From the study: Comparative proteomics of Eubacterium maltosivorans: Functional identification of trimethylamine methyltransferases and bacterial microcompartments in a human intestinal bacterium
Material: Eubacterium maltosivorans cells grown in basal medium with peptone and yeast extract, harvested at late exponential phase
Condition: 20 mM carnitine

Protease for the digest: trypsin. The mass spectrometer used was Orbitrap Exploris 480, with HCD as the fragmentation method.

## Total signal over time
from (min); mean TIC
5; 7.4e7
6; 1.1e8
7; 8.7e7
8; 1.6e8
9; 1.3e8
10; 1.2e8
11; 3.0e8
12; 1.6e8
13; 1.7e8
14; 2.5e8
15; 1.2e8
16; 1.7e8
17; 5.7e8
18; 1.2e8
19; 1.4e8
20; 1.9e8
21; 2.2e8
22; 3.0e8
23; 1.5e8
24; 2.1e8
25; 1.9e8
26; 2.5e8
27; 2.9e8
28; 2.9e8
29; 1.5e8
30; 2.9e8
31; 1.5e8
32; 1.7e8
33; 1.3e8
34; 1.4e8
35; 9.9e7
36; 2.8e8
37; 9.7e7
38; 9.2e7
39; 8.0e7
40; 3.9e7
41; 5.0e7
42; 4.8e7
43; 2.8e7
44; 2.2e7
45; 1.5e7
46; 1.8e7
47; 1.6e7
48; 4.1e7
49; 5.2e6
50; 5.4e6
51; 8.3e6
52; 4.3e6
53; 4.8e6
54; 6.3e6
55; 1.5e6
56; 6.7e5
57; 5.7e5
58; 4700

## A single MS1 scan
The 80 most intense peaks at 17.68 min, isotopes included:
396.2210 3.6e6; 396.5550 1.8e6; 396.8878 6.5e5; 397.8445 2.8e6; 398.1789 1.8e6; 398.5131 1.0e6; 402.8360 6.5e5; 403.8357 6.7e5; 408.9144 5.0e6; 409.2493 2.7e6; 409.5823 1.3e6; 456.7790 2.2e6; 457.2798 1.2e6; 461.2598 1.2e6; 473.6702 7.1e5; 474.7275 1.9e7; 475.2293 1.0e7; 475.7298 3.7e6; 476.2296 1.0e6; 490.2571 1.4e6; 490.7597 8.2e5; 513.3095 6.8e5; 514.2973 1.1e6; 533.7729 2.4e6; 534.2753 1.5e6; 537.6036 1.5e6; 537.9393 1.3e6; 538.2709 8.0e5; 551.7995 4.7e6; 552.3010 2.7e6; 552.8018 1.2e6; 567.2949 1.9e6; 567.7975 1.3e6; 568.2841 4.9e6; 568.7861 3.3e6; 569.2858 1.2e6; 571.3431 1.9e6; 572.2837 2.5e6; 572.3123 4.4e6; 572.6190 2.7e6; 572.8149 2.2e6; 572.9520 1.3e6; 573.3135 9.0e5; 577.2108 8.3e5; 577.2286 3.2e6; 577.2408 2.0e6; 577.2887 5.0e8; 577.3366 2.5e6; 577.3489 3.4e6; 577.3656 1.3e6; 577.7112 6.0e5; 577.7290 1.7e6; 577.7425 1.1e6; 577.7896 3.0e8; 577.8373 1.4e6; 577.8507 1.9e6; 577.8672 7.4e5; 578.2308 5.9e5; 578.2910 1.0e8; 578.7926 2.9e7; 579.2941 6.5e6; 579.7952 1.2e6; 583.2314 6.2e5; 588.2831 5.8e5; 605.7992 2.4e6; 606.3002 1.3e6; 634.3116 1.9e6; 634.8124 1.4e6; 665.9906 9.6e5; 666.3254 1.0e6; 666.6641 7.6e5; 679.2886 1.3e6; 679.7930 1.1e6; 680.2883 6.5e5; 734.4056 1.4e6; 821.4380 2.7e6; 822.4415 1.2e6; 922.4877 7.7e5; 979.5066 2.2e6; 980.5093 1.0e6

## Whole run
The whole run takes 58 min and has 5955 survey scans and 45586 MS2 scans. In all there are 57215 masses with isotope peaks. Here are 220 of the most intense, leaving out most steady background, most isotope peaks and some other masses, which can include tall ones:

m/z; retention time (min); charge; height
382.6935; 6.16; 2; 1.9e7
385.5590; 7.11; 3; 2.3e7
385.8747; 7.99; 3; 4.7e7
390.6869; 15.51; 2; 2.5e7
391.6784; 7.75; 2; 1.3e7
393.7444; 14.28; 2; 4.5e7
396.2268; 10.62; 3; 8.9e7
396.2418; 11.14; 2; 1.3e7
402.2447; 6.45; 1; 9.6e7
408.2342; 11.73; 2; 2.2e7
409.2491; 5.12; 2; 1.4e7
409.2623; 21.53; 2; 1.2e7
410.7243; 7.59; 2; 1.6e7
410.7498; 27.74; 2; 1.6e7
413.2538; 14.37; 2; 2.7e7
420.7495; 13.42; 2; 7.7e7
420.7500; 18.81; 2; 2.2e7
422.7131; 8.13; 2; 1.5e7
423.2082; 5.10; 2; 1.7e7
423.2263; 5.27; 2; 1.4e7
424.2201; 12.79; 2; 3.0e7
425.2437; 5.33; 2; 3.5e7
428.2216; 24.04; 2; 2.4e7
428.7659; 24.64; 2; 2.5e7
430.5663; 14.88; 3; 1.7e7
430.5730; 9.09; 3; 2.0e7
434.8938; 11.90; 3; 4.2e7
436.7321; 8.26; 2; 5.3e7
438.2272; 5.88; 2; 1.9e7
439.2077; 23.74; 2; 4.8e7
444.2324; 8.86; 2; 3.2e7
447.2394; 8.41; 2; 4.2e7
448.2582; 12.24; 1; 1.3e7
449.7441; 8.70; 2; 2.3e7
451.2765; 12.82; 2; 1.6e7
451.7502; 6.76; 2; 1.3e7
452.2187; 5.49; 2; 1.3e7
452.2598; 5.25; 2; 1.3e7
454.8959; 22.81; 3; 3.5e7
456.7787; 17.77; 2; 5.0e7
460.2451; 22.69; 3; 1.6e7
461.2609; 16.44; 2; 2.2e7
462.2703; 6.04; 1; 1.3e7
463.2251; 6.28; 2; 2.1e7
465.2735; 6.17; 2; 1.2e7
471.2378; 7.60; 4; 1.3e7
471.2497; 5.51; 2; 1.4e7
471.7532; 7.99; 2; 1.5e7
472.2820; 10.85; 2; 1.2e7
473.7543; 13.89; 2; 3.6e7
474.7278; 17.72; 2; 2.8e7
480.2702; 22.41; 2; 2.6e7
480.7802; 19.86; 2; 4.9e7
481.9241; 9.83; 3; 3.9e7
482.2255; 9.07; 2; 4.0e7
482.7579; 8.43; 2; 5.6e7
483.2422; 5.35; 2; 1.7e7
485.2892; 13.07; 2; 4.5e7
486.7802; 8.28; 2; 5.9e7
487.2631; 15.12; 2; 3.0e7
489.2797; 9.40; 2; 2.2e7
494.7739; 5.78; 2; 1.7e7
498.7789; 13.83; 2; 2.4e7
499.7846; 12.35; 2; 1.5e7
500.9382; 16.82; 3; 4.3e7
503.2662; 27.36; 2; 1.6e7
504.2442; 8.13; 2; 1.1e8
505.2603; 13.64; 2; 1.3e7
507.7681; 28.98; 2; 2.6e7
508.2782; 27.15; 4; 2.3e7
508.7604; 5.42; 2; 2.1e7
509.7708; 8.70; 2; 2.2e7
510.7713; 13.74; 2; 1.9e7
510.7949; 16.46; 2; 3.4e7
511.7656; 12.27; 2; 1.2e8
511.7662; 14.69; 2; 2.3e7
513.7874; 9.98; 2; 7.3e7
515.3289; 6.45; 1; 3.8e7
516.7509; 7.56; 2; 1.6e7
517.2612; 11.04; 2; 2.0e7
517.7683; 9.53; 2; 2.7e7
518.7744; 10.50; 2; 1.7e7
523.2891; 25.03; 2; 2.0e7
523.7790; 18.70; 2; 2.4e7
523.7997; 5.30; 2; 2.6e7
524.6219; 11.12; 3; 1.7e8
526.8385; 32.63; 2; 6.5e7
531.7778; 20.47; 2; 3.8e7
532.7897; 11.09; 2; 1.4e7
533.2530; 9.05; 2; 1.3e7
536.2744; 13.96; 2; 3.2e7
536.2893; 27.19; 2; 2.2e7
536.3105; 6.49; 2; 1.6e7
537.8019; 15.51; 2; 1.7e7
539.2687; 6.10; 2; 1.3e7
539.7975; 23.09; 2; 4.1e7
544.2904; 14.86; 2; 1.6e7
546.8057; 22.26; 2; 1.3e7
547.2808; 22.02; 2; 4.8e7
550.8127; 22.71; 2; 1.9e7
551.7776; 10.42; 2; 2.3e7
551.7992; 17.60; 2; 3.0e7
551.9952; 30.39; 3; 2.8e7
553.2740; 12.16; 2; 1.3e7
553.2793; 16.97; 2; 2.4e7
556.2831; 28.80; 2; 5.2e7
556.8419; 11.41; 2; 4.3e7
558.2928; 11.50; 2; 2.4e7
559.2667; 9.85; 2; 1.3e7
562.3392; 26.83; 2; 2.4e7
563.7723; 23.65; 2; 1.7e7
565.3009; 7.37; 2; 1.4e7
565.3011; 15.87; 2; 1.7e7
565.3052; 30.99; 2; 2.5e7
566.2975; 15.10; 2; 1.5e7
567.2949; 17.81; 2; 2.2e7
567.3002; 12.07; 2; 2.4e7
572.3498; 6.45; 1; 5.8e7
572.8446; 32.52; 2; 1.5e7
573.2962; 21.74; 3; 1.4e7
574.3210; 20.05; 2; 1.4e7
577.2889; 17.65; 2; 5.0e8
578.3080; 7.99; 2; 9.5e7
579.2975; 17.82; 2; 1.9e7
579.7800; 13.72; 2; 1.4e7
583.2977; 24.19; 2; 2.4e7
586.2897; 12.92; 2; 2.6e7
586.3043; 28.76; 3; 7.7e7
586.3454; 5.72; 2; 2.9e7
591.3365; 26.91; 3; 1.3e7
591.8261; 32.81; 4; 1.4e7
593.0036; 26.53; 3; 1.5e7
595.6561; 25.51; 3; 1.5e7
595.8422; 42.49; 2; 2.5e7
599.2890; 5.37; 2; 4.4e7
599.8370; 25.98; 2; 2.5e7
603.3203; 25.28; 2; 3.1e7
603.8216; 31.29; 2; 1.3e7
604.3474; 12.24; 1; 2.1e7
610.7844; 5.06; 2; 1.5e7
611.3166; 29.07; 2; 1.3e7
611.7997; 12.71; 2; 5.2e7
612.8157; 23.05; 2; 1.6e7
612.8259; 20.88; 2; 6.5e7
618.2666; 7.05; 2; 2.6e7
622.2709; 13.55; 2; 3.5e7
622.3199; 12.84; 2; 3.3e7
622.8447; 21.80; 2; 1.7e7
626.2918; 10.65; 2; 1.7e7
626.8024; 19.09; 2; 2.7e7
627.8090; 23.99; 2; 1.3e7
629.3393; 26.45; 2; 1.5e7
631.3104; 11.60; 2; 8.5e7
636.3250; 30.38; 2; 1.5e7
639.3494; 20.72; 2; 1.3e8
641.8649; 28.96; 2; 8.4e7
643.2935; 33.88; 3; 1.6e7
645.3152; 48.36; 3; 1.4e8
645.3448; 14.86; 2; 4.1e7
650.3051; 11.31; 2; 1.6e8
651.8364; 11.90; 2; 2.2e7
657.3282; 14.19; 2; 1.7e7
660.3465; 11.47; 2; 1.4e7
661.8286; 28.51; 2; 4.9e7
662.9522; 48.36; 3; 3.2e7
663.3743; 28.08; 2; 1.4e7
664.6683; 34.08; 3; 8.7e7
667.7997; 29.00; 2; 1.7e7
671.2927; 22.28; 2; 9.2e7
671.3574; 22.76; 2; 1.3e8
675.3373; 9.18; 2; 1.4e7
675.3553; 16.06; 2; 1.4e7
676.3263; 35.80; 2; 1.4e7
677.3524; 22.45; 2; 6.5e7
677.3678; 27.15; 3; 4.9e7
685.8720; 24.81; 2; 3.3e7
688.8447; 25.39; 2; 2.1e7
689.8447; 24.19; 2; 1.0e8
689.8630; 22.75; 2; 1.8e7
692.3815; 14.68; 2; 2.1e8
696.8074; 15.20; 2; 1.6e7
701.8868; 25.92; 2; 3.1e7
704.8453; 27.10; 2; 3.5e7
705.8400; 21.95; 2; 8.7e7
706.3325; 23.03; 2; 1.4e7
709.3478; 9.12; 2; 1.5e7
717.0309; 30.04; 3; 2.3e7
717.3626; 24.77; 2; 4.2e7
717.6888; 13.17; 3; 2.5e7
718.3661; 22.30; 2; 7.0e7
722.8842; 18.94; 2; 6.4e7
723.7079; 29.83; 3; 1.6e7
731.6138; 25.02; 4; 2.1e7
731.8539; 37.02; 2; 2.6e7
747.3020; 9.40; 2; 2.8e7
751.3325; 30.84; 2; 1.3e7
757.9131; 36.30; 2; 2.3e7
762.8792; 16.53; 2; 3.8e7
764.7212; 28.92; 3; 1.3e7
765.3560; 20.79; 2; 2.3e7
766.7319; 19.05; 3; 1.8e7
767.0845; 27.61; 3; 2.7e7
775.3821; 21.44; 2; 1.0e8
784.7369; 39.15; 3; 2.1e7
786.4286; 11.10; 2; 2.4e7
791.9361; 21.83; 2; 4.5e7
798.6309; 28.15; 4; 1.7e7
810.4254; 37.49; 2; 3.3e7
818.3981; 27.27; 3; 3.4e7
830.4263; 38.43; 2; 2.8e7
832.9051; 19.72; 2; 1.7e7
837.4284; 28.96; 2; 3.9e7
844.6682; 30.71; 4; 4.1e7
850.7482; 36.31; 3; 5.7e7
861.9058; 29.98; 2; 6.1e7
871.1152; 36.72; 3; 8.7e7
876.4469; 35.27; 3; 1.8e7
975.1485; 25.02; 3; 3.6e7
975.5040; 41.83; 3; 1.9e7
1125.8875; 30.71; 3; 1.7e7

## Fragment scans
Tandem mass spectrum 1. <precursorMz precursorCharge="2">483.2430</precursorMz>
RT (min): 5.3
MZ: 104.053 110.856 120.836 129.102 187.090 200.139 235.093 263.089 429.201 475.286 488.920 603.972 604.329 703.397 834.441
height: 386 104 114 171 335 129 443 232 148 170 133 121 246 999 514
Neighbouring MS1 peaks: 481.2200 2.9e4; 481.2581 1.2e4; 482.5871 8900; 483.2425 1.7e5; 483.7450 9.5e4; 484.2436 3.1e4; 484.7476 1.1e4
Candidate sequences: {"MMVEEAKK": "99%"}
From: Methyltetrahydrofolate cobalamin methyltransferase (CPZ25_011950, A0A4P9C8U9)
Peak identities: y6+ (703.397), y7+ (834.441), a2+ (235.093), immonium M (104.053), y5+ (604.329), b2+ (263.089), y1-H2O+ (129.102), y4+ (475.286), internal-AK (200.139)

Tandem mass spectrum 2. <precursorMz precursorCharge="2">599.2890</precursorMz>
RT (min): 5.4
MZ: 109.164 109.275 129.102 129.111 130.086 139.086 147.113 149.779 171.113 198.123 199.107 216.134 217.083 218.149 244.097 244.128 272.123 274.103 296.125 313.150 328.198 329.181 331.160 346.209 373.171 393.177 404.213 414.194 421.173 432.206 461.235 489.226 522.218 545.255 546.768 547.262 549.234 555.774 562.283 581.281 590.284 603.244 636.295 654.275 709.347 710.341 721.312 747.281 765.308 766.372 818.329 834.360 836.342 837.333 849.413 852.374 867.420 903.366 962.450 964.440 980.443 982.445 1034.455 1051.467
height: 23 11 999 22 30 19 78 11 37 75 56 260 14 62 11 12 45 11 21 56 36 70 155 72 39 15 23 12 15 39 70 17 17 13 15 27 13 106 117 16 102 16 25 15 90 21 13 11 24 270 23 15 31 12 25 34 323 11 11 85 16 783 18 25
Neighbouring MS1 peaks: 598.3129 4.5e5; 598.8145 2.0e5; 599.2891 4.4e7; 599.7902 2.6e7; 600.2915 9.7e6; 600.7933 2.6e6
Candidate sequences: {"SKDTGFTDQAK": "99%"}
From: CsbD family protein (CPZ25_002860, A0A4P9C4G3)
Peak identities: y1-H2O+ (129.102), y9+ (982.445), y8+ (867.420), y7+ (766.372), b2+ (216.134), b3+ (331.160), y5+ (562.283), y10++ (555.774), parent-H2O++ (590.284), y6+ (709.347), y9-H2O+ (964.440), y1+ (147.113), b2-H2O+ (198.123), y3+ (346.209), y3-NH3+ (329.181), y4+ (461.235), y2+ (218.149), b3-H2O+ (313.150), b2-NH3+ (199.107), b4+ (432.206), y3-H2O+ (328.198), b8+ (852.374), y1-NH3+ (130.086), y10-NH3++ (547.262), y8-H2O+ (849.413), b10+ (1051.467), b6+ (636.295), a4+ (404.213), b5+ (489.226), b8-H2O+ (834.360), internal-DTGF (421.173), y10-H2O++ (546.768), internal-DT (217.083), y5-NH3+ (545.255), internal-KD (244.128), b4-H2O+ (414.194), internal-DTG (274.103)

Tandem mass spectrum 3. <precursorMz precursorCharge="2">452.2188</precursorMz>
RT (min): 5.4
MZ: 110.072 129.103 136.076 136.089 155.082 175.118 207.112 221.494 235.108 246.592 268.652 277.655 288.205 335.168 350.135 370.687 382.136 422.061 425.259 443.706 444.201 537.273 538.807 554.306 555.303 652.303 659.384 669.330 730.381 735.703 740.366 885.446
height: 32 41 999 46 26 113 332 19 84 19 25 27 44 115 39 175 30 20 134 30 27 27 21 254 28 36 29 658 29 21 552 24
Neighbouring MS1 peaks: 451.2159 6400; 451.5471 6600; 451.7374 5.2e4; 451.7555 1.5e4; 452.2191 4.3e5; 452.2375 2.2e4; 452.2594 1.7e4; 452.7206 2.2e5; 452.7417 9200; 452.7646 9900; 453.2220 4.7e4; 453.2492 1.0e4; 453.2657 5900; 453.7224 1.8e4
Candidate sequences: {"YADEHIR": "99%"}
From: Large ribosomal subunit protein uL6 (rplF, A0A4P9C8I4)
Peak identities: immonium Y (136.076), y5+ (669.330), y6+ (740.366), a2+ (207.112), y4+ (554.306), y6++ (370.687), y3+ (425.259), y5++ (335.168), y1+ (175.118), b2+ (235.108), y2+ (288.205), b3+ (350.135), y5-NH3+ (652.303), immonium H (110.072), internal-DEH (382.136), parent-NH3++ (443.706), y4-NH3+ (537.273), y4++ (277.655), y4-H2O++ (268.652)

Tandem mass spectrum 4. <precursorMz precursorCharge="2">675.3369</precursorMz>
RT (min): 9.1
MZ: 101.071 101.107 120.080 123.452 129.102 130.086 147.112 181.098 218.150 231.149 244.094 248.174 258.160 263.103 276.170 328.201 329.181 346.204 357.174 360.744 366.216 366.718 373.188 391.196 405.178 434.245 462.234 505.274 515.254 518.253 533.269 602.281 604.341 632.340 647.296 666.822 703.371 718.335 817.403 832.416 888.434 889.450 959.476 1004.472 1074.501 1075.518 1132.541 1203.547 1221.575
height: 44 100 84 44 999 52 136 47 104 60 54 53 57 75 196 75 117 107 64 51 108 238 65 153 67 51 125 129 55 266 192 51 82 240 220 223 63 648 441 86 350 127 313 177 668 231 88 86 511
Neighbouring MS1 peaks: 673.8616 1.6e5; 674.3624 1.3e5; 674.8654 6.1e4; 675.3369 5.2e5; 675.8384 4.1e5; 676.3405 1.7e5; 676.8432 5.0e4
Candidate sequences: {"KFDAAVAEGDQAK": "99%"}
From: Small ribosomal subunit protein bS20 (rpsT, A0A4P9CCE3)
Peak identities: y1-H2O+ (129.102), y11+ (1074.501), y7+ (718.335), y12+ (1221.575), y8+ (817.403), y9+ (888.434), y10+ (959.476), y5+ (518.253), b6+ (632.340), parent-NH3++ (666.822), y6+ (647.296), b2+ (276.170), b5+ (533.269), b10+ (1004.472), b3+ (391.196), y1+ (147.112), a5+ (505.274), b9+ (889.450), b4+ (462.234), y3-NH3+ (329.181), y3+ (346.204), y2+ (218.150), a1+ (101.107), b11+ (1132.541), b8+ (832.416), b12+ (1203.547), immonium F (120.080), a6+ (604.341), internal-FD (263.103), internal-FDAA (405.178), b3-H2O+ (373.188), internal-DAAV (357.174), b7+ (703.371), b2-H2O+ (258.160), b5-H2O+ (515.254), internal-DQ (244.094), a2+ (248.174), y1-NH3+ (130.086), b12++ (602.281), immonium Q (101.071)

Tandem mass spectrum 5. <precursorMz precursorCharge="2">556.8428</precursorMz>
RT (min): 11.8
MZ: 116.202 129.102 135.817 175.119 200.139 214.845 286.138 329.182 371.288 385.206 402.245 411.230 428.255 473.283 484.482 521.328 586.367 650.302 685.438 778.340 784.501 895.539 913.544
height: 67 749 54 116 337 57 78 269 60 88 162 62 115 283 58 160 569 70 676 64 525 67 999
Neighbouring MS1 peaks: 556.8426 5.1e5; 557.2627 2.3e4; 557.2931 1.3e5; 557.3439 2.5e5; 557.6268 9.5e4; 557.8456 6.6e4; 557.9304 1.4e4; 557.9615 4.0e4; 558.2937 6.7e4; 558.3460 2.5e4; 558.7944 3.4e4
Candidate sequences: {"AKEVVLAGAVR": "99%"}
From: Acetyl-CoA acetyltransferase (CPZ25_015195, A0A4V1GMA6)
Peak identities: y9+ (913.544), y7+ (685.438), y6+ (586.367), y8+ (784.501), b2+ (200.139), y5+ (473.283), b3+ (329.182), y4+ (402.245), y10++ (521.328), y1+ (175.119), b4+ (428.255), y9-H2O+ (895.539), b4-NH3+ (411.230)

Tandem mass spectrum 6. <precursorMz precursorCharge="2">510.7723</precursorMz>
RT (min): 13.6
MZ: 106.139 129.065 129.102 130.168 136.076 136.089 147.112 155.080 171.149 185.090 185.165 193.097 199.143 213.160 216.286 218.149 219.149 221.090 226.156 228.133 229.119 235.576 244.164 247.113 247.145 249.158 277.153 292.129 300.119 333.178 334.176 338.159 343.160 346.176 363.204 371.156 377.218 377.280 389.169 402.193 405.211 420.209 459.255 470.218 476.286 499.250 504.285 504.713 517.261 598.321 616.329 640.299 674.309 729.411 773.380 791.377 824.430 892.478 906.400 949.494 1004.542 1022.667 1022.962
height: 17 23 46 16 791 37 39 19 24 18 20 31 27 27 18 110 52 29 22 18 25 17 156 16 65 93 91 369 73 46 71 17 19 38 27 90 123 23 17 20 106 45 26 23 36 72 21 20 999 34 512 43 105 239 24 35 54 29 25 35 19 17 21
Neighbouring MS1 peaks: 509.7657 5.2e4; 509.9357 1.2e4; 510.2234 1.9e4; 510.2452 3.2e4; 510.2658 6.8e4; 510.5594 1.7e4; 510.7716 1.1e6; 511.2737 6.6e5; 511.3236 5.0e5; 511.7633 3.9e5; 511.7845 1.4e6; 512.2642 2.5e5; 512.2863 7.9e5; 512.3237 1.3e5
Candidate sequences: {"AGYLVPSDAK": "99%"}
From: Large ribosomal subunit protein bL35 (rpmI, A0A4P9C564)
Peak identities: y5+ (517.261), immonium Y (136.076), y6+ (616.329), b3+ (292.129), y7+ (729.411), a4+ (377.218), y2+ (218.149), b4+ (405.211), internal-YL-CO (249.158), internal-YL (277.153), internal-PSDA (371.156), internal-PSD (300.119), y5-H2O+ (499.250), internal-GYL (334.176), y1-H2O+ (129.102), y3+ (333.178), y4+ (420.209), y1+ (147.112), a5+ (476.286), y9+ (949.494), y6-H2O+ (598.321), internal-GY-CO (193.097), y8+ (892.478), internal-GY (221.090), internal-LV (213.160), b2+ (129.065), b5+ (504.285), internal-LV-CO (185.165), y4-H2O+ (402.193), internal-PS (185.090)

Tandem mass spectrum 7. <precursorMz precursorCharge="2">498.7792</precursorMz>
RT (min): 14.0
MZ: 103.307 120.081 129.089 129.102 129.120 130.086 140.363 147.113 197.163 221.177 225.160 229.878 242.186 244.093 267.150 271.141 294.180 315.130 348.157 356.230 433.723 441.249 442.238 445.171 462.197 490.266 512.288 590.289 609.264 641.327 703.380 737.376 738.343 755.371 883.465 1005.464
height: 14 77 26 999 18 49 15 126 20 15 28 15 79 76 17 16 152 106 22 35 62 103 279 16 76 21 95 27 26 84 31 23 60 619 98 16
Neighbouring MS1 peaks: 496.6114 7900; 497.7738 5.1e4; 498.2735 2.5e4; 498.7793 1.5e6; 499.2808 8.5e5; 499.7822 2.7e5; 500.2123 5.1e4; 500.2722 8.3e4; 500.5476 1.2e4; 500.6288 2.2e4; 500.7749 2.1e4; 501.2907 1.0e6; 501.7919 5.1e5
Candidate sequences: {"LKNEAFFK": "99%"}
From: Glu/Leu/Phe/Val dehydrogenase (CPZ25_019405, A0A4P9CF56)
Peak identities: y1-H2O+ (129.102), y6+ (755.371), y7++ (442.238), y2+ (294.180), y1+ (147.113), internal-NEA (315.130), y3+ (441.249), y7+ (883.465), y4+ (512.288), y5+ (641.327), b2+ (242.186), immonium F (120.081), internal-NEAF (462.197), internal-NE (244.093), y7-NH3++ (433.723), y6-NH3+ (738.343), y1-NH3+ (130.086), b3+ (356.230), b6+ (703.380), b2-NH3+ (225.160), internal-EAF (348.157), parent-NH3++ (490.266)

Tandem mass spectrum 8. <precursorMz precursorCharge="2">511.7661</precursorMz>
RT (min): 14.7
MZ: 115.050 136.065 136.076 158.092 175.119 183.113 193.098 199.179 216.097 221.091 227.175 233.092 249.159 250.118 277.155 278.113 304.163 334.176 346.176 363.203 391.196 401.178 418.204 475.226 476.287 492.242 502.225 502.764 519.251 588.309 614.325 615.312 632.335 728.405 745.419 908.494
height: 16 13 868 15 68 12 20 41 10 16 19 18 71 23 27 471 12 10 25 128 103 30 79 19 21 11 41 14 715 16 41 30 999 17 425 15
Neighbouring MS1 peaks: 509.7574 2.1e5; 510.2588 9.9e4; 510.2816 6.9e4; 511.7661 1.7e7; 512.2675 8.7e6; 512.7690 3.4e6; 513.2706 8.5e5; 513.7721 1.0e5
Candidate sequences: {"GGYLITNER": "99%"}
From: FAD-binding protein (CPZ25_013410, A0A4P9CC13)
Peak identities: y5+ (632.335), immonium Y (136.076), y4+ (519.251), b3+ (278.113), y6+ (745.419), a4+ (363.203), b4+ (391.196), y3+ (418.204), internal-YL-CO (249.159), y1+ (175.119), y5-H2O+ (614.325), internal-LI-CO (199.179), y4-NH3+ (502.225), y5-NH3+ (615.312), y3-NH3+ (401.178), internal-YL (277.155), a3+ (250.118), internal-GY-CO (193.098), internal-LI (227.175), b2+ (115.050), internal-GY (221.091), y1-NH3+ (158.092), parent-H2O++ (502.764), y2+ (304.163), internal-GYL (334.176), internal-TN (216.097)

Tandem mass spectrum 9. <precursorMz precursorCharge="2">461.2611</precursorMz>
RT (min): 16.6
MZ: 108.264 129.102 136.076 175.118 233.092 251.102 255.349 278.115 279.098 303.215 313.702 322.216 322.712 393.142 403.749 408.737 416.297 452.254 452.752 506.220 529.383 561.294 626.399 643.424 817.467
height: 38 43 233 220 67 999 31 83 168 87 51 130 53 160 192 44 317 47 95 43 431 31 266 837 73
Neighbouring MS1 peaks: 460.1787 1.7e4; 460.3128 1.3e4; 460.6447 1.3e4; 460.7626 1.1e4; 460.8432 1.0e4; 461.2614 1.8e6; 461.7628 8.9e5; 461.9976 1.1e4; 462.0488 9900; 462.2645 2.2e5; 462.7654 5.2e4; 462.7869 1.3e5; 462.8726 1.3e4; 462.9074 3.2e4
Candidate sequences: {"DYNLLKR": "99%"}
From: Formate--tetrahydrofolate ligase (fhs, A0A4P9C900)
Peak identities: a2+ (251.102), y5+ (643.424), y4+ (529.383), y3+ (416.297), y5-NH3+ (626.399), immonium Y (136.076), y1+ (175.118), y6++ (403.749), b2+ (279.098), b3+ (393.142), y5++ (322.216), parent-NH3++ (452.752), y2+ (303.215), internal-YN (278.115), y5-NH3++ (313.702), parent-H2O++ (452.254), b4+ (506.220)

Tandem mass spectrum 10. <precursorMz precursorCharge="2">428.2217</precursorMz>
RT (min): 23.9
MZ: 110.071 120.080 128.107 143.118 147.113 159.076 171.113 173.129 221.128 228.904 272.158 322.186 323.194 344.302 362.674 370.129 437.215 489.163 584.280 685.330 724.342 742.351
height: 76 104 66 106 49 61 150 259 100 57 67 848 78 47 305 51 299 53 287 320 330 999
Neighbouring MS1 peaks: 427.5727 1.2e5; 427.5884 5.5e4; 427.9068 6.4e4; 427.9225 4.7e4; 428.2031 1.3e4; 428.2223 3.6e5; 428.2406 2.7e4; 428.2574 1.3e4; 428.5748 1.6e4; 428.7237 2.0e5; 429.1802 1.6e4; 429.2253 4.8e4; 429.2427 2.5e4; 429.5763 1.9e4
Candidate sequences: {"LGTFDFR": "99%"}
From: Dihydrolipoyl dehydrogenase (lpdA, A0A4P9CBA1)
Peak identities: y6+ (742.351), y2+ (322.186), y6-H2O+ (724.342), y5+ (685.330), y6-H2O++ (362.674), y3+ (437.215), y4+ (584.280), b2+ (171.113), a2+ (143.118), immonium F (120.080), b3+ (272.158), internal-GT (159.076)

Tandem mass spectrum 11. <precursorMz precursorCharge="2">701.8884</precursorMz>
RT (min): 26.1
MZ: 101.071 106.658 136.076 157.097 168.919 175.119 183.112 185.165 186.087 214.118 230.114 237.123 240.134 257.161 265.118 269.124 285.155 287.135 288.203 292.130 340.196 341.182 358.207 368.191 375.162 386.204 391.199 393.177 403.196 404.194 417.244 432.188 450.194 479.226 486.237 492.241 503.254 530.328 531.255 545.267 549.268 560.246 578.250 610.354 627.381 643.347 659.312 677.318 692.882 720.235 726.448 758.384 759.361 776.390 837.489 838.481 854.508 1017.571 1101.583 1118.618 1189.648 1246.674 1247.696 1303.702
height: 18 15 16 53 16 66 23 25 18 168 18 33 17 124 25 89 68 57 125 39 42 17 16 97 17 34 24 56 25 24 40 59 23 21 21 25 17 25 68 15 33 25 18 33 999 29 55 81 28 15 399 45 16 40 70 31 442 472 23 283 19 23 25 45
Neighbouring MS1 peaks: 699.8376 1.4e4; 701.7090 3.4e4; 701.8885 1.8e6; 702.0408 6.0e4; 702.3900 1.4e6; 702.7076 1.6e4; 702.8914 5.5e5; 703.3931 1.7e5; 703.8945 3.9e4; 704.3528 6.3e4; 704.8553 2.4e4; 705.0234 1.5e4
Candidate sequences: {"VGGATYQVPIEIR": "99%"}
From: Small ribosomal subunit protein uS7 (rpsG, A0A4P9C8U5)
Peak identities: y5+ (627.381), y8+ (1017.571), y7+ (854.508), y6+ (726.448), y9+ (1118.618), b3+ (214.118), y2+ (288.203), a4+ (257.161), b5-H2O+ (368.191), b7+ (677.318), y7-NH3+ (837.489), b6-H2O+ (531.255), b4+ (285.155), y1+ (175.119), internal-GGAT (287.135), internal-TYQ (393.177), b7-H2O+ (659.312), b2+ (157.097), y12+ (1303.702), b8-H2O+ (758.384), y3+ (417.244), b8+ (776.390), internal-YQ (292.130), b5+ (386.204), y5-NH3+ (610.354), b6+ (549.268), internal-TY-CO (237.123), y12-H2O++ (643.347), parent-H2O++ (692.882), internal-TY (265.118), internal-TYQV (492.241), y4+ (530.328), internal-YQV (391.199), y9-NH3+ (1101.583), y11+ (1246.674), y10+ (1189.648), immonium Q (101.071), internal-GGA (186.087), internal-GAT (230.114), a5+ (358.207), b8-NH3+ (759.361), immonium Y (136.076)

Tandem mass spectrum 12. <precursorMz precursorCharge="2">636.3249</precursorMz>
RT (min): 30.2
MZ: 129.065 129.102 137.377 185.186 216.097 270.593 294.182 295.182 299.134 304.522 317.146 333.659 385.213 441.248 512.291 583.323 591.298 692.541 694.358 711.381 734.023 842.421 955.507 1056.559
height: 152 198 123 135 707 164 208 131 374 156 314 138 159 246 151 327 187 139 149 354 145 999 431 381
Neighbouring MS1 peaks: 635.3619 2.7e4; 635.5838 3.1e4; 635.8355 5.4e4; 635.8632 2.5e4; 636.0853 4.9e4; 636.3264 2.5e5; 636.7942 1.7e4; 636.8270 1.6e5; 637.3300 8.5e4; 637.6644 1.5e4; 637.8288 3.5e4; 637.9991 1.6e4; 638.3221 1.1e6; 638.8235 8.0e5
Candidate sequences: {"TNTIMQAAFFK": "99%"}
From: Pyruvate:ferredoxin oxidoreductase (nifJ, A0A4P9C5U9)
Peak identities: y7+ (842.421), b2+ (216.097), y8+ (955.507), y9+ (1056.559), b3-H2O+ (299.134), y6+ (711.381), y5+ (583.323), b3+ (317.146), y3+ (441.248), y2+ (294.182), y1-H2O+ (129.102), y4+ (512.291), y6-NH3+ (694.358)

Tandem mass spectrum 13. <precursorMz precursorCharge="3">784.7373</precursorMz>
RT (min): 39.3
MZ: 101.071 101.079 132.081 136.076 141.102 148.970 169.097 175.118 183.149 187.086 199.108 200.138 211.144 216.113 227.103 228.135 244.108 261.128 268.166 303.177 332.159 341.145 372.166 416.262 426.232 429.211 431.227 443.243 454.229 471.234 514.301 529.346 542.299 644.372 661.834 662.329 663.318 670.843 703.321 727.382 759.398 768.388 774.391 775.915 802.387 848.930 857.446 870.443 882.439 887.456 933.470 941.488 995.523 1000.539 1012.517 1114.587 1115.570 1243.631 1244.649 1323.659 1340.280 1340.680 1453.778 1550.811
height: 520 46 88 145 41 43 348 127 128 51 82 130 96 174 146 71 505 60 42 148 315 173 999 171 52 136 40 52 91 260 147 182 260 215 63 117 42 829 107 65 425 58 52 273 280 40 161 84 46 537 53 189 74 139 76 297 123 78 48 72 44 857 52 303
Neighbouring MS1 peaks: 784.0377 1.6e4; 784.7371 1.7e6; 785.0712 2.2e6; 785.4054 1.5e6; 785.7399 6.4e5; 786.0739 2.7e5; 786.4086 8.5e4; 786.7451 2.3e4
Candidate sequences: {"GWQVPAYPLPENLQDDIIQR": "99%"}
From: Glutamate decarboxylase (CPZ25_017700, A0A4P9CDW7)
Peak identities: b3+ (372.166), y11+ (1340.680), y11++ (670.843), y7+ (887.456), immonium Q (101.071), b2+ (244.108), y6+ (759.398), internal-PA (169.097), internal-PAY (332.159), y13+ (1550.811), y9+ (1114.587), b7+ (802.387), y13++ (775.915), internal-PAYPL (542.299), b4+ (471.234), y5+ (644.372), y16++ (941.488), y4+ (529.346), a2+ (216.113), internal-PEN (341.145), y3+ (416.262), y14++ (857.446), y2+ (303.177), internal-PE (227.103), immonium Y (136.076), y8+ (1000.539), internal-PAYP (429.211), internal-QV-CO (200.138), internal-PL-CO (183.149), y1+ (175.118), y11-NH3++ (662.329), internal-PL (211.144), internal-LPEN (454.229), internal-PE-CO (199.108), y10+ (1243.631), b9+ (1012.517), y11-NH3+ (1323.659), internal-QV (228.135), y12++ (727.382), y11-H2O++ (661.834), a7+ (774.391), internal-VPA (268.166), internal-PA-CO (141.102), y14-NH3++ (848.930), internal-VPAY (431.227)

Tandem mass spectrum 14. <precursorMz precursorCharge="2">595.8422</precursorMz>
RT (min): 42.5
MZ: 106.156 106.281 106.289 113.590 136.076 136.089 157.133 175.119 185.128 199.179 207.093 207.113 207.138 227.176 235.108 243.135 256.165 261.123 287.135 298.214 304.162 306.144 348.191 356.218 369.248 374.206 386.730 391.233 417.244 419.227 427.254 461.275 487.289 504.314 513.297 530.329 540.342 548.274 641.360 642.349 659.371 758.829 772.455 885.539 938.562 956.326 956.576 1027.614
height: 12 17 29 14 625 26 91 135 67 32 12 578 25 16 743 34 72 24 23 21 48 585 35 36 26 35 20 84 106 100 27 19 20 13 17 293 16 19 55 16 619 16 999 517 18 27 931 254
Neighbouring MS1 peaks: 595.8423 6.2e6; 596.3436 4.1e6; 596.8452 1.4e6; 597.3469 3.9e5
Candidate sequences: {"YAALLELLER": "99%"}
From: XRE family transcriptional regulator (CPZ25_014255, A0A4P9CA74)
Peak identities: y6+ (772.455), y8+ (956.576), b2+ (235.108), immonium Y (136.076), y5+ (659.371), b3+ (306.144), a2+ (207.113), y7+ (885.539), y4+ (530.329), y9+ (1027.614), y1+ (175.119), y3+ (417.244), b4+ (419.227), internal-AL-CO (157.133), a4+ (391.233), internal-AAL (256.165), internal-AL (185.128), y5-H2O+ (641.360), y2+ (304.162), internal-LLE (356.218), internal-LE (243.135), internal-LL-CO (199.179), internal-ALLE (427.254), internal-AALL (369.248), y2-NH3+ (287.135), internal-ALL (298.214), y6++ (386.730), y8-H2O+ (938.562), y5-NH3+ (642.349), internal-LL (227.176)

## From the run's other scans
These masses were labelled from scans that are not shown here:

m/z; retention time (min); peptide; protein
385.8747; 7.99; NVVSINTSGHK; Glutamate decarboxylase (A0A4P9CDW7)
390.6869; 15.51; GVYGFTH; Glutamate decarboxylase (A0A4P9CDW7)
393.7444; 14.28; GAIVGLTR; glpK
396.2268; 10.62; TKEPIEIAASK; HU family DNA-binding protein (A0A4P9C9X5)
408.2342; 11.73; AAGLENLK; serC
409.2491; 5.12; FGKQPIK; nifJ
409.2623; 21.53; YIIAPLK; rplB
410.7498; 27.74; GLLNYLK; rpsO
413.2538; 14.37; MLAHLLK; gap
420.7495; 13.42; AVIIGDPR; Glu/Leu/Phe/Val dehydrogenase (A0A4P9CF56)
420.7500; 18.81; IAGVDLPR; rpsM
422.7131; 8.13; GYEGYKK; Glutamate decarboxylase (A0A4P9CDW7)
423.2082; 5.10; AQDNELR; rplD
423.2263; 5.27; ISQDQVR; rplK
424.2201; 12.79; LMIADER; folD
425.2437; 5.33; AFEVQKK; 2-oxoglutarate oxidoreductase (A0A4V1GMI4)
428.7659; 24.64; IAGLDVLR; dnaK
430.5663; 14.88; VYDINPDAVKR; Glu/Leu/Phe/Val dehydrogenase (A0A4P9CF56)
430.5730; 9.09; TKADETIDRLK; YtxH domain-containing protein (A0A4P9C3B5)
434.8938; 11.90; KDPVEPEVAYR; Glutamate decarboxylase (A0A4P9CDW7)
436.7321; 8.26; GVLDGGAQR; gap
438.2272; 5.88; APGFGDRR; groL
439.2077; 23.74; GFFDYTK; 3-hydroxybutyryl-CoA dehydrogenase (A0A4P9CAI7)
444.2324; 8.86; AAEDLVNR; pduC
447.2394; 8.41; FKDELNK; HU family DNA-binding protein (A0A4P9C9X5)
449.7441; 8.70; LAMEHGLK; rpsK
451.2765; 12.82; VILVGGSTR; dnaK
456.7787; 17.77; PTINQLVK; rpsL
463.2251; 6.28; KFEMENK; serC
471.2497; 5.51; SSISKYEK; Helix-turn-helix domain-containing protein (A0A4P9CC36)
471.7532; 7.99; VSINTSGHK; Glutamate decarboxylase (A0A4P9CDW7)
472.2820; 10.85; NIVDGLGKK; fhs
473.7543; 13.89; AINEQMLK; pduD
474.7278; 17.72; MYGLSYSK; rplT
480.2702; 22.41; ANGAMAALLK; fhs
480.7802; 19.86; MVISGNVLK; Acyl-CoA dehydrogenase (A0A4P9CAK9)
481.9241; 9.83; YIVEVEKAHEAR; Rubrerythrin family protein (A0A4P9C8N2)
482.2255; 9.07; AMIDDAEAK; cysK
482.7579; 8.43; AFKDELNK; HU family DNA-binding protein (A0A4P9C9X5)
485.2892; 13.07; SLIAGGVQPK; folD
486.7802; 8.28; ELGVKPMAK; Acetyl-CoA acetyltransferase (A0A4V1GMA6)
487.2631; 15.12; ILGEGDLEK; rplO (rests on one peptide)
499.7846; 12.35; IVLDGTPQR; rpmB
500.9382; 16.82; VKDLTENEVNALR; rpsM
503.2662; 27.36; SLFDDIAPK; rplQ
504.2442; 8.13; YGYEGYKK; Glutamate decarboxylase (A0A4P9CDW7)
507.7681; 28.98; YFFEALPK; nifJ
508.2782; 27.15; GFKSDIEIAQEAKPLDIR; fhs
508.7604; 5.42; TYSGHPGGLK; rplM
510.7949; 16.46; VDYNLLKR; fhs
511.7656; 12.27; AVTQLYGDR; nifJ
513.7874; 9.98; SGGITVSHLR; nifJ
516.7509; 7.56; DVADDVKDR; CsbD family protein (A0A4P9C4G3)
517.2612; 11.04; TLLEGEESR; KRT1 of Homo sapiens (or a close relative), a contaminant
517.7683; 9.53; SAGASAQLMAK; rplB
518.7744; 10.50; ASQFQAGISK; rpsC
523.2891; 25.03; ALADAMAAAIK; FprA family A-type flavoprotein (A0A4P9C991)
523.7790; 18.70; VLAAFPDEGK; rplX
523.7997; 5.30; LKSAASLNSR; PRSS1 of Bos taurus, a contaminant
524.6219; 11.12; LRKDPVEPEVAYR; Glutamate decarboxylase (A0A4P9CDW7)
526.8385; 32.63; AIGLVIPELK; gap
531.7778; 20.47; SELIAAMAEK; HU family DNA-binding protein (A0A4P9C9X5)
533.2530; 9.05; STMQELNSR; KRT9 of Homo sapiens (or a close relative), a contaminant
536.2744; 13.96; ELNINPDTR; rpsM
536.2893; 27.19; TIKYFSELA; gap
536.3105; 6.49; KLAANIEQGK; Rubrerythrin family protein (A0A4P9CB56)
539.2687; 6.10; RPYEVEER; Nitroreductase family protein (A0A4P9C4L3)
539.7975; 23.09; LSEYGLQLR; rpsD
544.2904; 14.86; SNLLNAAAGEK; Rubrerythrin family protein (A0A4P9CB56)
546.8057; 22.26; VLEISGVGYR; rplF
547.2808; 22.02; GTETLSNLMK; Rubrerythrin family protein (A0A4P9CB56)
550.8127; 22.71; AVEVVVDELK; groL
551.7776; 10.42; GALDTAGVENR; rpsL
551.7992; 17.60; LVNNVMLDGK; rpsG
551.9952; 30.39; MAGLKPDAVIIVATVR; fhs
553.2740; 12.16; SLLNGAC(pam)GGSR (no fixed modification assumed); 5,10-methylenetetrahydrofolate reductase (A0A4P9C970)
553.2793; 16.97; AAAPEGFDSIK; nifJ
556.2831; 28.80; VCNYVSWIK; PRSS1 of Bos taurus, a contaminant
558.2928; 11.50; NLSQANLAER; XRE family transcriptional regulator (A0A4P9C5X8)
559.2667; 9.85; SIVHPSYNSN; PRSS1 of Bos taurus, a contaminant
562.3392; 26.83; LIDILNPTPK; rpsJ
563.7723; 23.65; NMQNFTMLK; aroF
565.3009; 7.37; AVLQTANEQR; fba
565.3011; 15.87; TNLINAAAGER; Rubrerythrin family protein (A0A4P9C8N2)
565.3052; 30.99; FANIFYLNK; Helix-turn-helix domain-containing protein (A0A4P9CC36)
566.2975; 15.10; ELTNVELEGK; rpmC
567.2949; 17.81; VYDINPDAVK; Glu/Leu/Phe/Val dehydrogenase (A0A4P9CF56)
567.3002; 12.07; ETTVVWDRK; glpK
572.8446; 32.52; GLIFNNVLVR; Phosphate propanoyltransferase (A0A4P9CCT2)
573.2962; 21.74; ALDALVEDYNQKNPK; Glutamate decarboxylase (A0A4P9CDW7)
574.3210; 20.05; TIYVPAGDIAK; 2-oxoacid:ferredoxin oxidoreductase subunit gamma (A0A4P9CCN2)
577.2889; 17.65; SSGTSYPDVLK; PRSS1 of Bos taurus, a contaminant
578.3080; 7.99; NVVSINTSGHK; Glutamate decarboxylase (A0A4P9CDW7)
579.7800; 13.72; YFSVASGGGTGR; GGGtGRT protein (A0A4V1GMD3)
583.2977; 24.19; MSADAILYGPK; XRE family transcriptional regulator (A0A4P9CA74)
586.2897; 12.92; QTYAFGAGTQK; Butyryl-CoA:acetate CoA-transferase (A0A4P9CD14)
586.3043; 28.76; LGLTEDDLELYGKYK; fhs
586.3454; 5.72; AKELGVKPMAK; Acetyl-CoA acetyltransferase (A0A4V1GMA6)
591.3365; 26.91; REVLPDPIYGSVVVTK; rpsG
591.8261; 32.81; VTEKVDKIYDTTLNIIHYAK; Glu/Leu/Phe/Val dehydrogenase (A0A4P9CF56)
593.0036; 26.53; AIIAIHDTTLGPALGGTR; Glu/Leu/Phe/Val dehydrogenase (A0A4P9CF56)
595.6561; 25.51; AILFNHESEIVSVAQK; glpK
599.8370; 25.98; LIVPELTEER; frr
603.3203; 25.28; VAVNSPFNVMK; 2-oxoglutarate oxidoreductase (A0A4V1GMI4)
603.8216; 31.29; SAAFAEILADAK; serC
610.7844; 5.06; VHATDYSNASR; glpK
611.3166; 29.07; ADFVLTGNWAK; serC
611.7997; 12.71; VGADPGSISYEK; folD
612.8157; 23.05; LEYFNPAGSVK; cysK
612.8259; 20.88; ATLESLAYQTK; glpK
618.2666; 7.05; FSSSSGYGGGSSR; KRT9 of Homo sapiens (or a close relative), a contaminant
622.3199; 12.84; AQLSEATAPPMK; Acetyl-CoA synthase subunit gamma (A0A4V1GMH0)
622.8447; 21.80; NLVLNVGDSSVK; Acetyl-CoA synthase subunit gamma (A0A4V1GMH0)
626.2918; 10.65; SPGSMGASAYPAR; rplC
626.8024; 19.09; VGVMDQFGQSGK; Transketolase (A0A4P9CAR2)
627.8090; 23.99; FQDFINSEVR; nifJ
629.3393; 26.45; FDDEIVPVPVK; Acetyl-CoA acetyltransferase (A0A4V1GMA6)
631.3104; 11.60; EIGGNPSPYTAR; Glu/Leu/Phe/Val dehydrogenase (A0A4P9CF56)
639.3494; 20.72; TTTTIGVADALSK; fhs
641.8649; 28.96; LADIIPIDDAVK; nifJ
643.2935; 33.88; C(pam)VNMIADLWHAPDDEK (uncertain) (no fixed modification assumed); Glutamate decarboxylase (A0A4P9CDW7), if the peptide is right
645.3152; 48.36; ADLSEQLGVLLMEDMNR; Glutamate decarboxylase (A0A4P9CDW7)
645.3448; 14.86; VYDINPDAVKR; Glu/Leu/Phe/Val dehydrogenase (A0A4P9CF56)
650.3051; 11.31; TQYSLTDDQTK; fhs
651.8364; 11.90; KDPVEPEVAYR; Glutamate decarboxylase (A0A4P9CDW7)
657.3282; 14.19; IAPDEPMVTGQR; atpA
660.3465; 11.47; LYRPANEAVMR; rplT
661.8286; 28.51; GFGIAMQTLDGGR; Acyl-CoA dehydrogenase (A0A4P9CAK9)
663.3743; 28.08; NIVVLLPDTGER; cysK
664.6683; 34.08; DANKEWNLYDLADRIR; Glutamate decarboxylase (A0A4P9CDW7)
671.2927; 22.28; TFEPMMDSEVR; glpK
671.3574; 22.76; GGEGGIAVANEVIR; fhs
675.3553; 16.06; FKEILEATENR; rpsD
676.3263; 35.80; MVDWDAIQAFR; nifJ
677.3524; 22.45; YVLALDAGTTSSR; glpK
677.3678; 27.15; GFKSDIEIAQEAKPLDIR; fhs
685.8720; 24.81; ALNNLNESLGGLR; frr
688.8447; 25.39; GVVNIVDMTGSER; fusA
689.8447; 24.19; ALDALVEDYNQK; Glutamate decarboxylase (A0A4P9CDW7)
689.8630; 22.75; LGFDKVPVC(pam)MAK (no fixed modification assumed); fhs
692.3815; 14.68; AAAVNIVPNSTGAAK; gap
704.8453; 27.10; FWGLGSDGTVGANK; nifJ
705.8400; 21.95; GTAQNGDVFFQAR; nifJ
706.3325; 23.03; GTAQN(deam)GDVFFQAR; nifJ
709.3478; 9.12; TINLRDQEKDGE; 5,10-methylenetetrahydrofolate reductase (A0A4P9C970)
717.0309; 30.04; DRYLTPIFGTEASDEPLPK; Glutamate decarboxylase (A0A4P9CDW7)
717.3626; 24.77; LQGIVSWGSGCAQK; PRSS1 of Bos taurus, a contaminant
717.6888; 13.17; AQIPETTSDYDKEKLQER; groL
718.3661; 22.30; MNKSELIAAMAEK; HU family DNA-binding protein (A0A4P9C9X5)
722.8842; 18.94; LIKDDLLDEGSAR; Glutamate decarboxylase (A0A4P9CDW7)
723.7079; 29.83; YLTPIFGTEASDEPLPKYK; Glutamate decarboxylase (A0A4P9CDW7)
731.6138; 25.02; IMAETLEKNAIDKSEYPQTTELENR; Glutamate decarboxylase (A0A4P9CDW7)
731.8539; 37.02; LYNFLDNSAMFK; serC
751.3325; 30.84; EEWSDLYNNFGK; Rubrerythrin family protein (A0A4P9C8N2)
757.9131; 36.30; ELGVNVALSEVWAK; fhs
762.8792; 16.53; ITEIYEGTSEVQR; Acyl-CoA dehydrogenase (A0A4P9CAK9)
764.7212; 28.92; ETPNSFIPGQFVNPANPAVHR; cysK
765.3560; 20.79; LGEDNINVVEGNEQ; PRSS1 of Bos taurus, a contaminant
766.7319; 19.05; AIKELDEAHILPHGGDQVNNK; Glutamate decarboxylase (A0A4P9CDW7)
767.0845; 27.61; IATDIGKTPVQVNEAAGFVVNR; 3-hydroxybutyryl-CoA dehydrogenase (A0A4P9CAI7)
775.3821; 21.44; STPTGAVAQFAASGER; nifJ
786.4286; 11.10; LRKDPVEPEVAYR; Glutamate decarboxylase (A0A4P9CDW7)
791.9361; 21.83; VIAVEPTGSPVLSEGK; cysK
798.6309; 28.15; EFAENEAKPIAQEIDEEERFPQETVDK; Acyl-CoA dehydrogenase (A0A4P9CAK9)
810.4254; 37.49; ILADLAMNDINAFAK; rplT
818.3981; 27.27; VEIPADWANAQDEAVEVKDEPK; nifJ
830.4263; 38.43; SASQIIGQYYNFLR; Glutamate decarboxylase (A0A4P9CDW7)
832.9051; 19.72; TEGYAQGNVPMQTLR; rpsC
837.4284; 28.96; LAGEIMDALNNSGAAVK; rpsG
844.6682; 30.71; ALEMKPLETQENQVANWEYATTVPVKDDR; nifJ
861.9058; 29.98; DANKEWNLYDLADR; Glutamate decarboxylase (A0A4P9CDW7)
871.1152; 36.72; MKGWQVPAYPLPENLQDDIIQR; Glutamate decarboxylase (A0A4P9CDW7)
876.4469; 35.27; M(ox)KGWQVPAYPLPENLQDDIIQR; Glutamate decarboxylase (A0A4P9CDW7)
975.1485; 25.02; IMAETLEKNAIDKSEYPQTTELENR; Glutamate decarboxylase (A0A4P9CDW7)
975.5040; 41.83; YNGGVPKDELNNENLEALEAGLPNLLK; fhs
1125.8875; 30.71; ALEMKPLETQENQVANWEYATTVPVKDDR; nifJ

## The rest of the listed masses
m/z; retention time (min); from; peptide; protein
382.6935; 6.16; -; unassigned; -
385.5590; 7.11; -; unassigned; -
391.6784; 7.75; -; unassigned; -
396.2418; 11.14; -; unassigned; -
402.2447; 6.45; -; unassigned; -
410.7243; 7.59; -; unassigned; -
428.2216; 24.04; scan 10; LGTFDFR; lpdA
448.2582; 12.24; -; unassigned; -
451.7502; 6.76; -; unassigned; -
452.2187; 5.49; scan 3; YADEHIR; rplF
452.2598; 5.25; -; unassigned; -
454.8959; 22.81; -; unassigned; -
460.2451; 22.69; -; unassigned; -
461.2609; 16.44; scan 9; DYNLLKR; fhs
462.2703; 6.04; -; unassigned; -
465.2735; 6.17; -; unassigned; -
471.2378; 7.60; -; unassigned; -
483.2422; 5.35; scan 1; MMVEEAKK; Methyltetrahydrofolate cobalamin methyltransferase (A0A4P9C8U9)
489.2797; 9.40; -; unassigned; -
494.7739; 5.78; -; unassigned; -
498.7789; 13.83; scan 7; LKNEAFFK; Glu/Leu/Phe/Val dehydrogenase (A0A4P9CF56)
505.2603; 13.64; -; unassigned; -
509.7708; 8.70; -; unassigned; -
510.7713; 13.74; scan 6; AGYLVPSDAK; rpmI
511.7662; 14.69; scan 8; GGYLITNER; FAD-binding protein (A0A4P9CC13)
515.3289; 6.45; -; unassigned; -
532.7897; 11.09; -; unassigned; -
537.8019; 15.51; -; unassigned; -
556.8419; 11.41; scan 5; AKEVVLAGAVR; Acetyl-CoA acetyltransferase (A0A4V1GMA6)
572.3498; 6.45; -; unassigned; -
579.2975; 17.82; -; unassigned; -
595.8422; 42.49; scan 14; YAALLELLER; XRE family transcriptional regulator (A0A4P9CA74)
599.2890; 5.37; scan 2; SKDTGFTDQAK; CsbD family protein (A0A4P9C4G3)
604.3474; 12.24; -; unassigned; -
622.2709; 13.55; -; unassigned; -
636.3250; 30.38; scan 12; TNTIMQAAFFK; nifJ
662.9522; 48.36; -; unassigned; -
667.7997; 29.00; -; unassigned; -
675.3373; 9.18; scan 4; KFDAAVAEGDQAK; rpsT
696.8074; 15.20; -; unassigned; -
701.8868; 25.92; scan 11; VGGATYQVPIEIR; rpsG
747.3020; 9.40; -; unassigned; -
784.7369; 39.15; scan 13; GWQVPAYPLPENLQDDIIQR; Glutamate decarboxylase (A0A4P9CDW7)
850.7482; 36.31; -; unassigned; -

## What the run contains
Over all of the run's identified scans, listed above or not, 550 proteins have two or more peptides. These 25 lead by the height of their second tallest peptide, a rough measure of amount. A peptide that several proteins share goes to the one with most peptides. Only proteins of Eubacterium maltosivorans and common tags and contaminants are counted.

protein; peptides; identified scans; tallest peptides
Glutamate decarboxylase (CPZ25_017700, A0A4P9CDW7); 65; 217; 1.7e8 1.4e8 1.1e8
Formate--tetrahydrofolate ligase (fhs, A0A4P9C900); 52; 145; 1.6e8 1.3e8 1.3e8
Pyruvate:ferredoxin oxidoreductase (nifJ, A0A4P9C5U9); 95; 280; 1.2e8 1.0e8 8.7e7
Glu/Leu/Phe/Val dehydrogenase (CPZ25_019405, A0A4P9CF56); 33; 77; 8.5e7 7.7e7 4.1e7
HU family DNA-binding protein (CPZ25_009200, A0A4P9C9X5); 12; 47; 8.9e7 7.0e7 5.6e7
Glycerol kinase (glpK, A0A4P9C9B7); 34; 72; 9.2e7 6.5e7 6.5e7
Glyceraldehyde-3-phosphate dehydrogenase (gap, A0A4P9CD46); 20; 69; 2.1e8 6.5e7 5.3e7
Serine protease 1 (PRSS1, P00760, Bos taurus), a common contaminant; 18; 67; 5.0e8 5.2e7 4.2e7
Acyl-CoA dehydrogenase (CPZ25_015210, A0A4P9CAK9); 30; 75; 4.9e7 4.9e7 3.8e7
Bifunctional protein FolD (folD, A0A4P9CB19); 10; 21; 5.2e7 4.5e7 3.0e7
Acetyl-CoA acetyltransferase (CPZ25_015195, A0A4V1GMA6); 34; 80; 5.9e7 4.3e7 2.9e7
Cysteine synthase (cysK, A0A4P9CC48); 20; 39; 4.5e7 4.0e7 1.6e7
Small ribosomal subunit protein uS13 (rpsM, A0A4P9C8H4); 14; 33; 4.3e7 3.2e7 2.2e7
2-oxoglutarate oxidoreductase (CPZ25_019425, A0A4V1GMI4); 15; 29; 3.5e7 3.1e7 4.9e6
Small ribosomal subunit protein uS7 (rpsG, A0A4P9C8U5); 11; 23; 3.9e7 3.1e7 3.0e7
Large ribosomal subunit protein bL20 (rplT, A0A4P9C512); 5; 11; 3.3e7 2.8e7 1.4e7
3-hydroxybutyryl-CoA dehydrogenase (CPZ25_015205, A0A4P9CAI7); 10; 44; 4.8e7 2.7e7 1.2e7
Keratin, type I cytoskeletal 9 (KRT9, P35527, Homo sapiens), a common contaminant; 23; 37; 2.6e7 2.6e7 1.3e7
Ribosome-recycling factor (frr, A0A2A5TA57); 12; 17; 3.3e7 2.5e7 4.6e6
XRE family transcriptional regulator (CPZ25_014255, A0A4P9CA74); 6; 11; 2.5e7 2.4e7 2.2e6
Small ribosomal subunit protein uS12 (rpsL, A0A4P9CAM2); 6; 9; 5.0e7 2.3e7 5.4e5
Phosphoserine aminotransferase (serC, A0A4P9CB50); 23; 39; 2.6e7 2.2e7 2.1e7
Chaperonin GroEL (groL, A0A4P9CBZ7); 29; 57; 2.5e7 1.9e7 1.9e7
Acetyl-CoA synthase subunit gamma (CPZ25_018695, A0A4V1GMH0); 29; 47; 3.3e7 1.7e7 8.3e6
Small ribosomal subunit protein uS3 (rpsC, A0A4P9C8C9); 18; 33; 1.7e7 1.7e7 8.2e6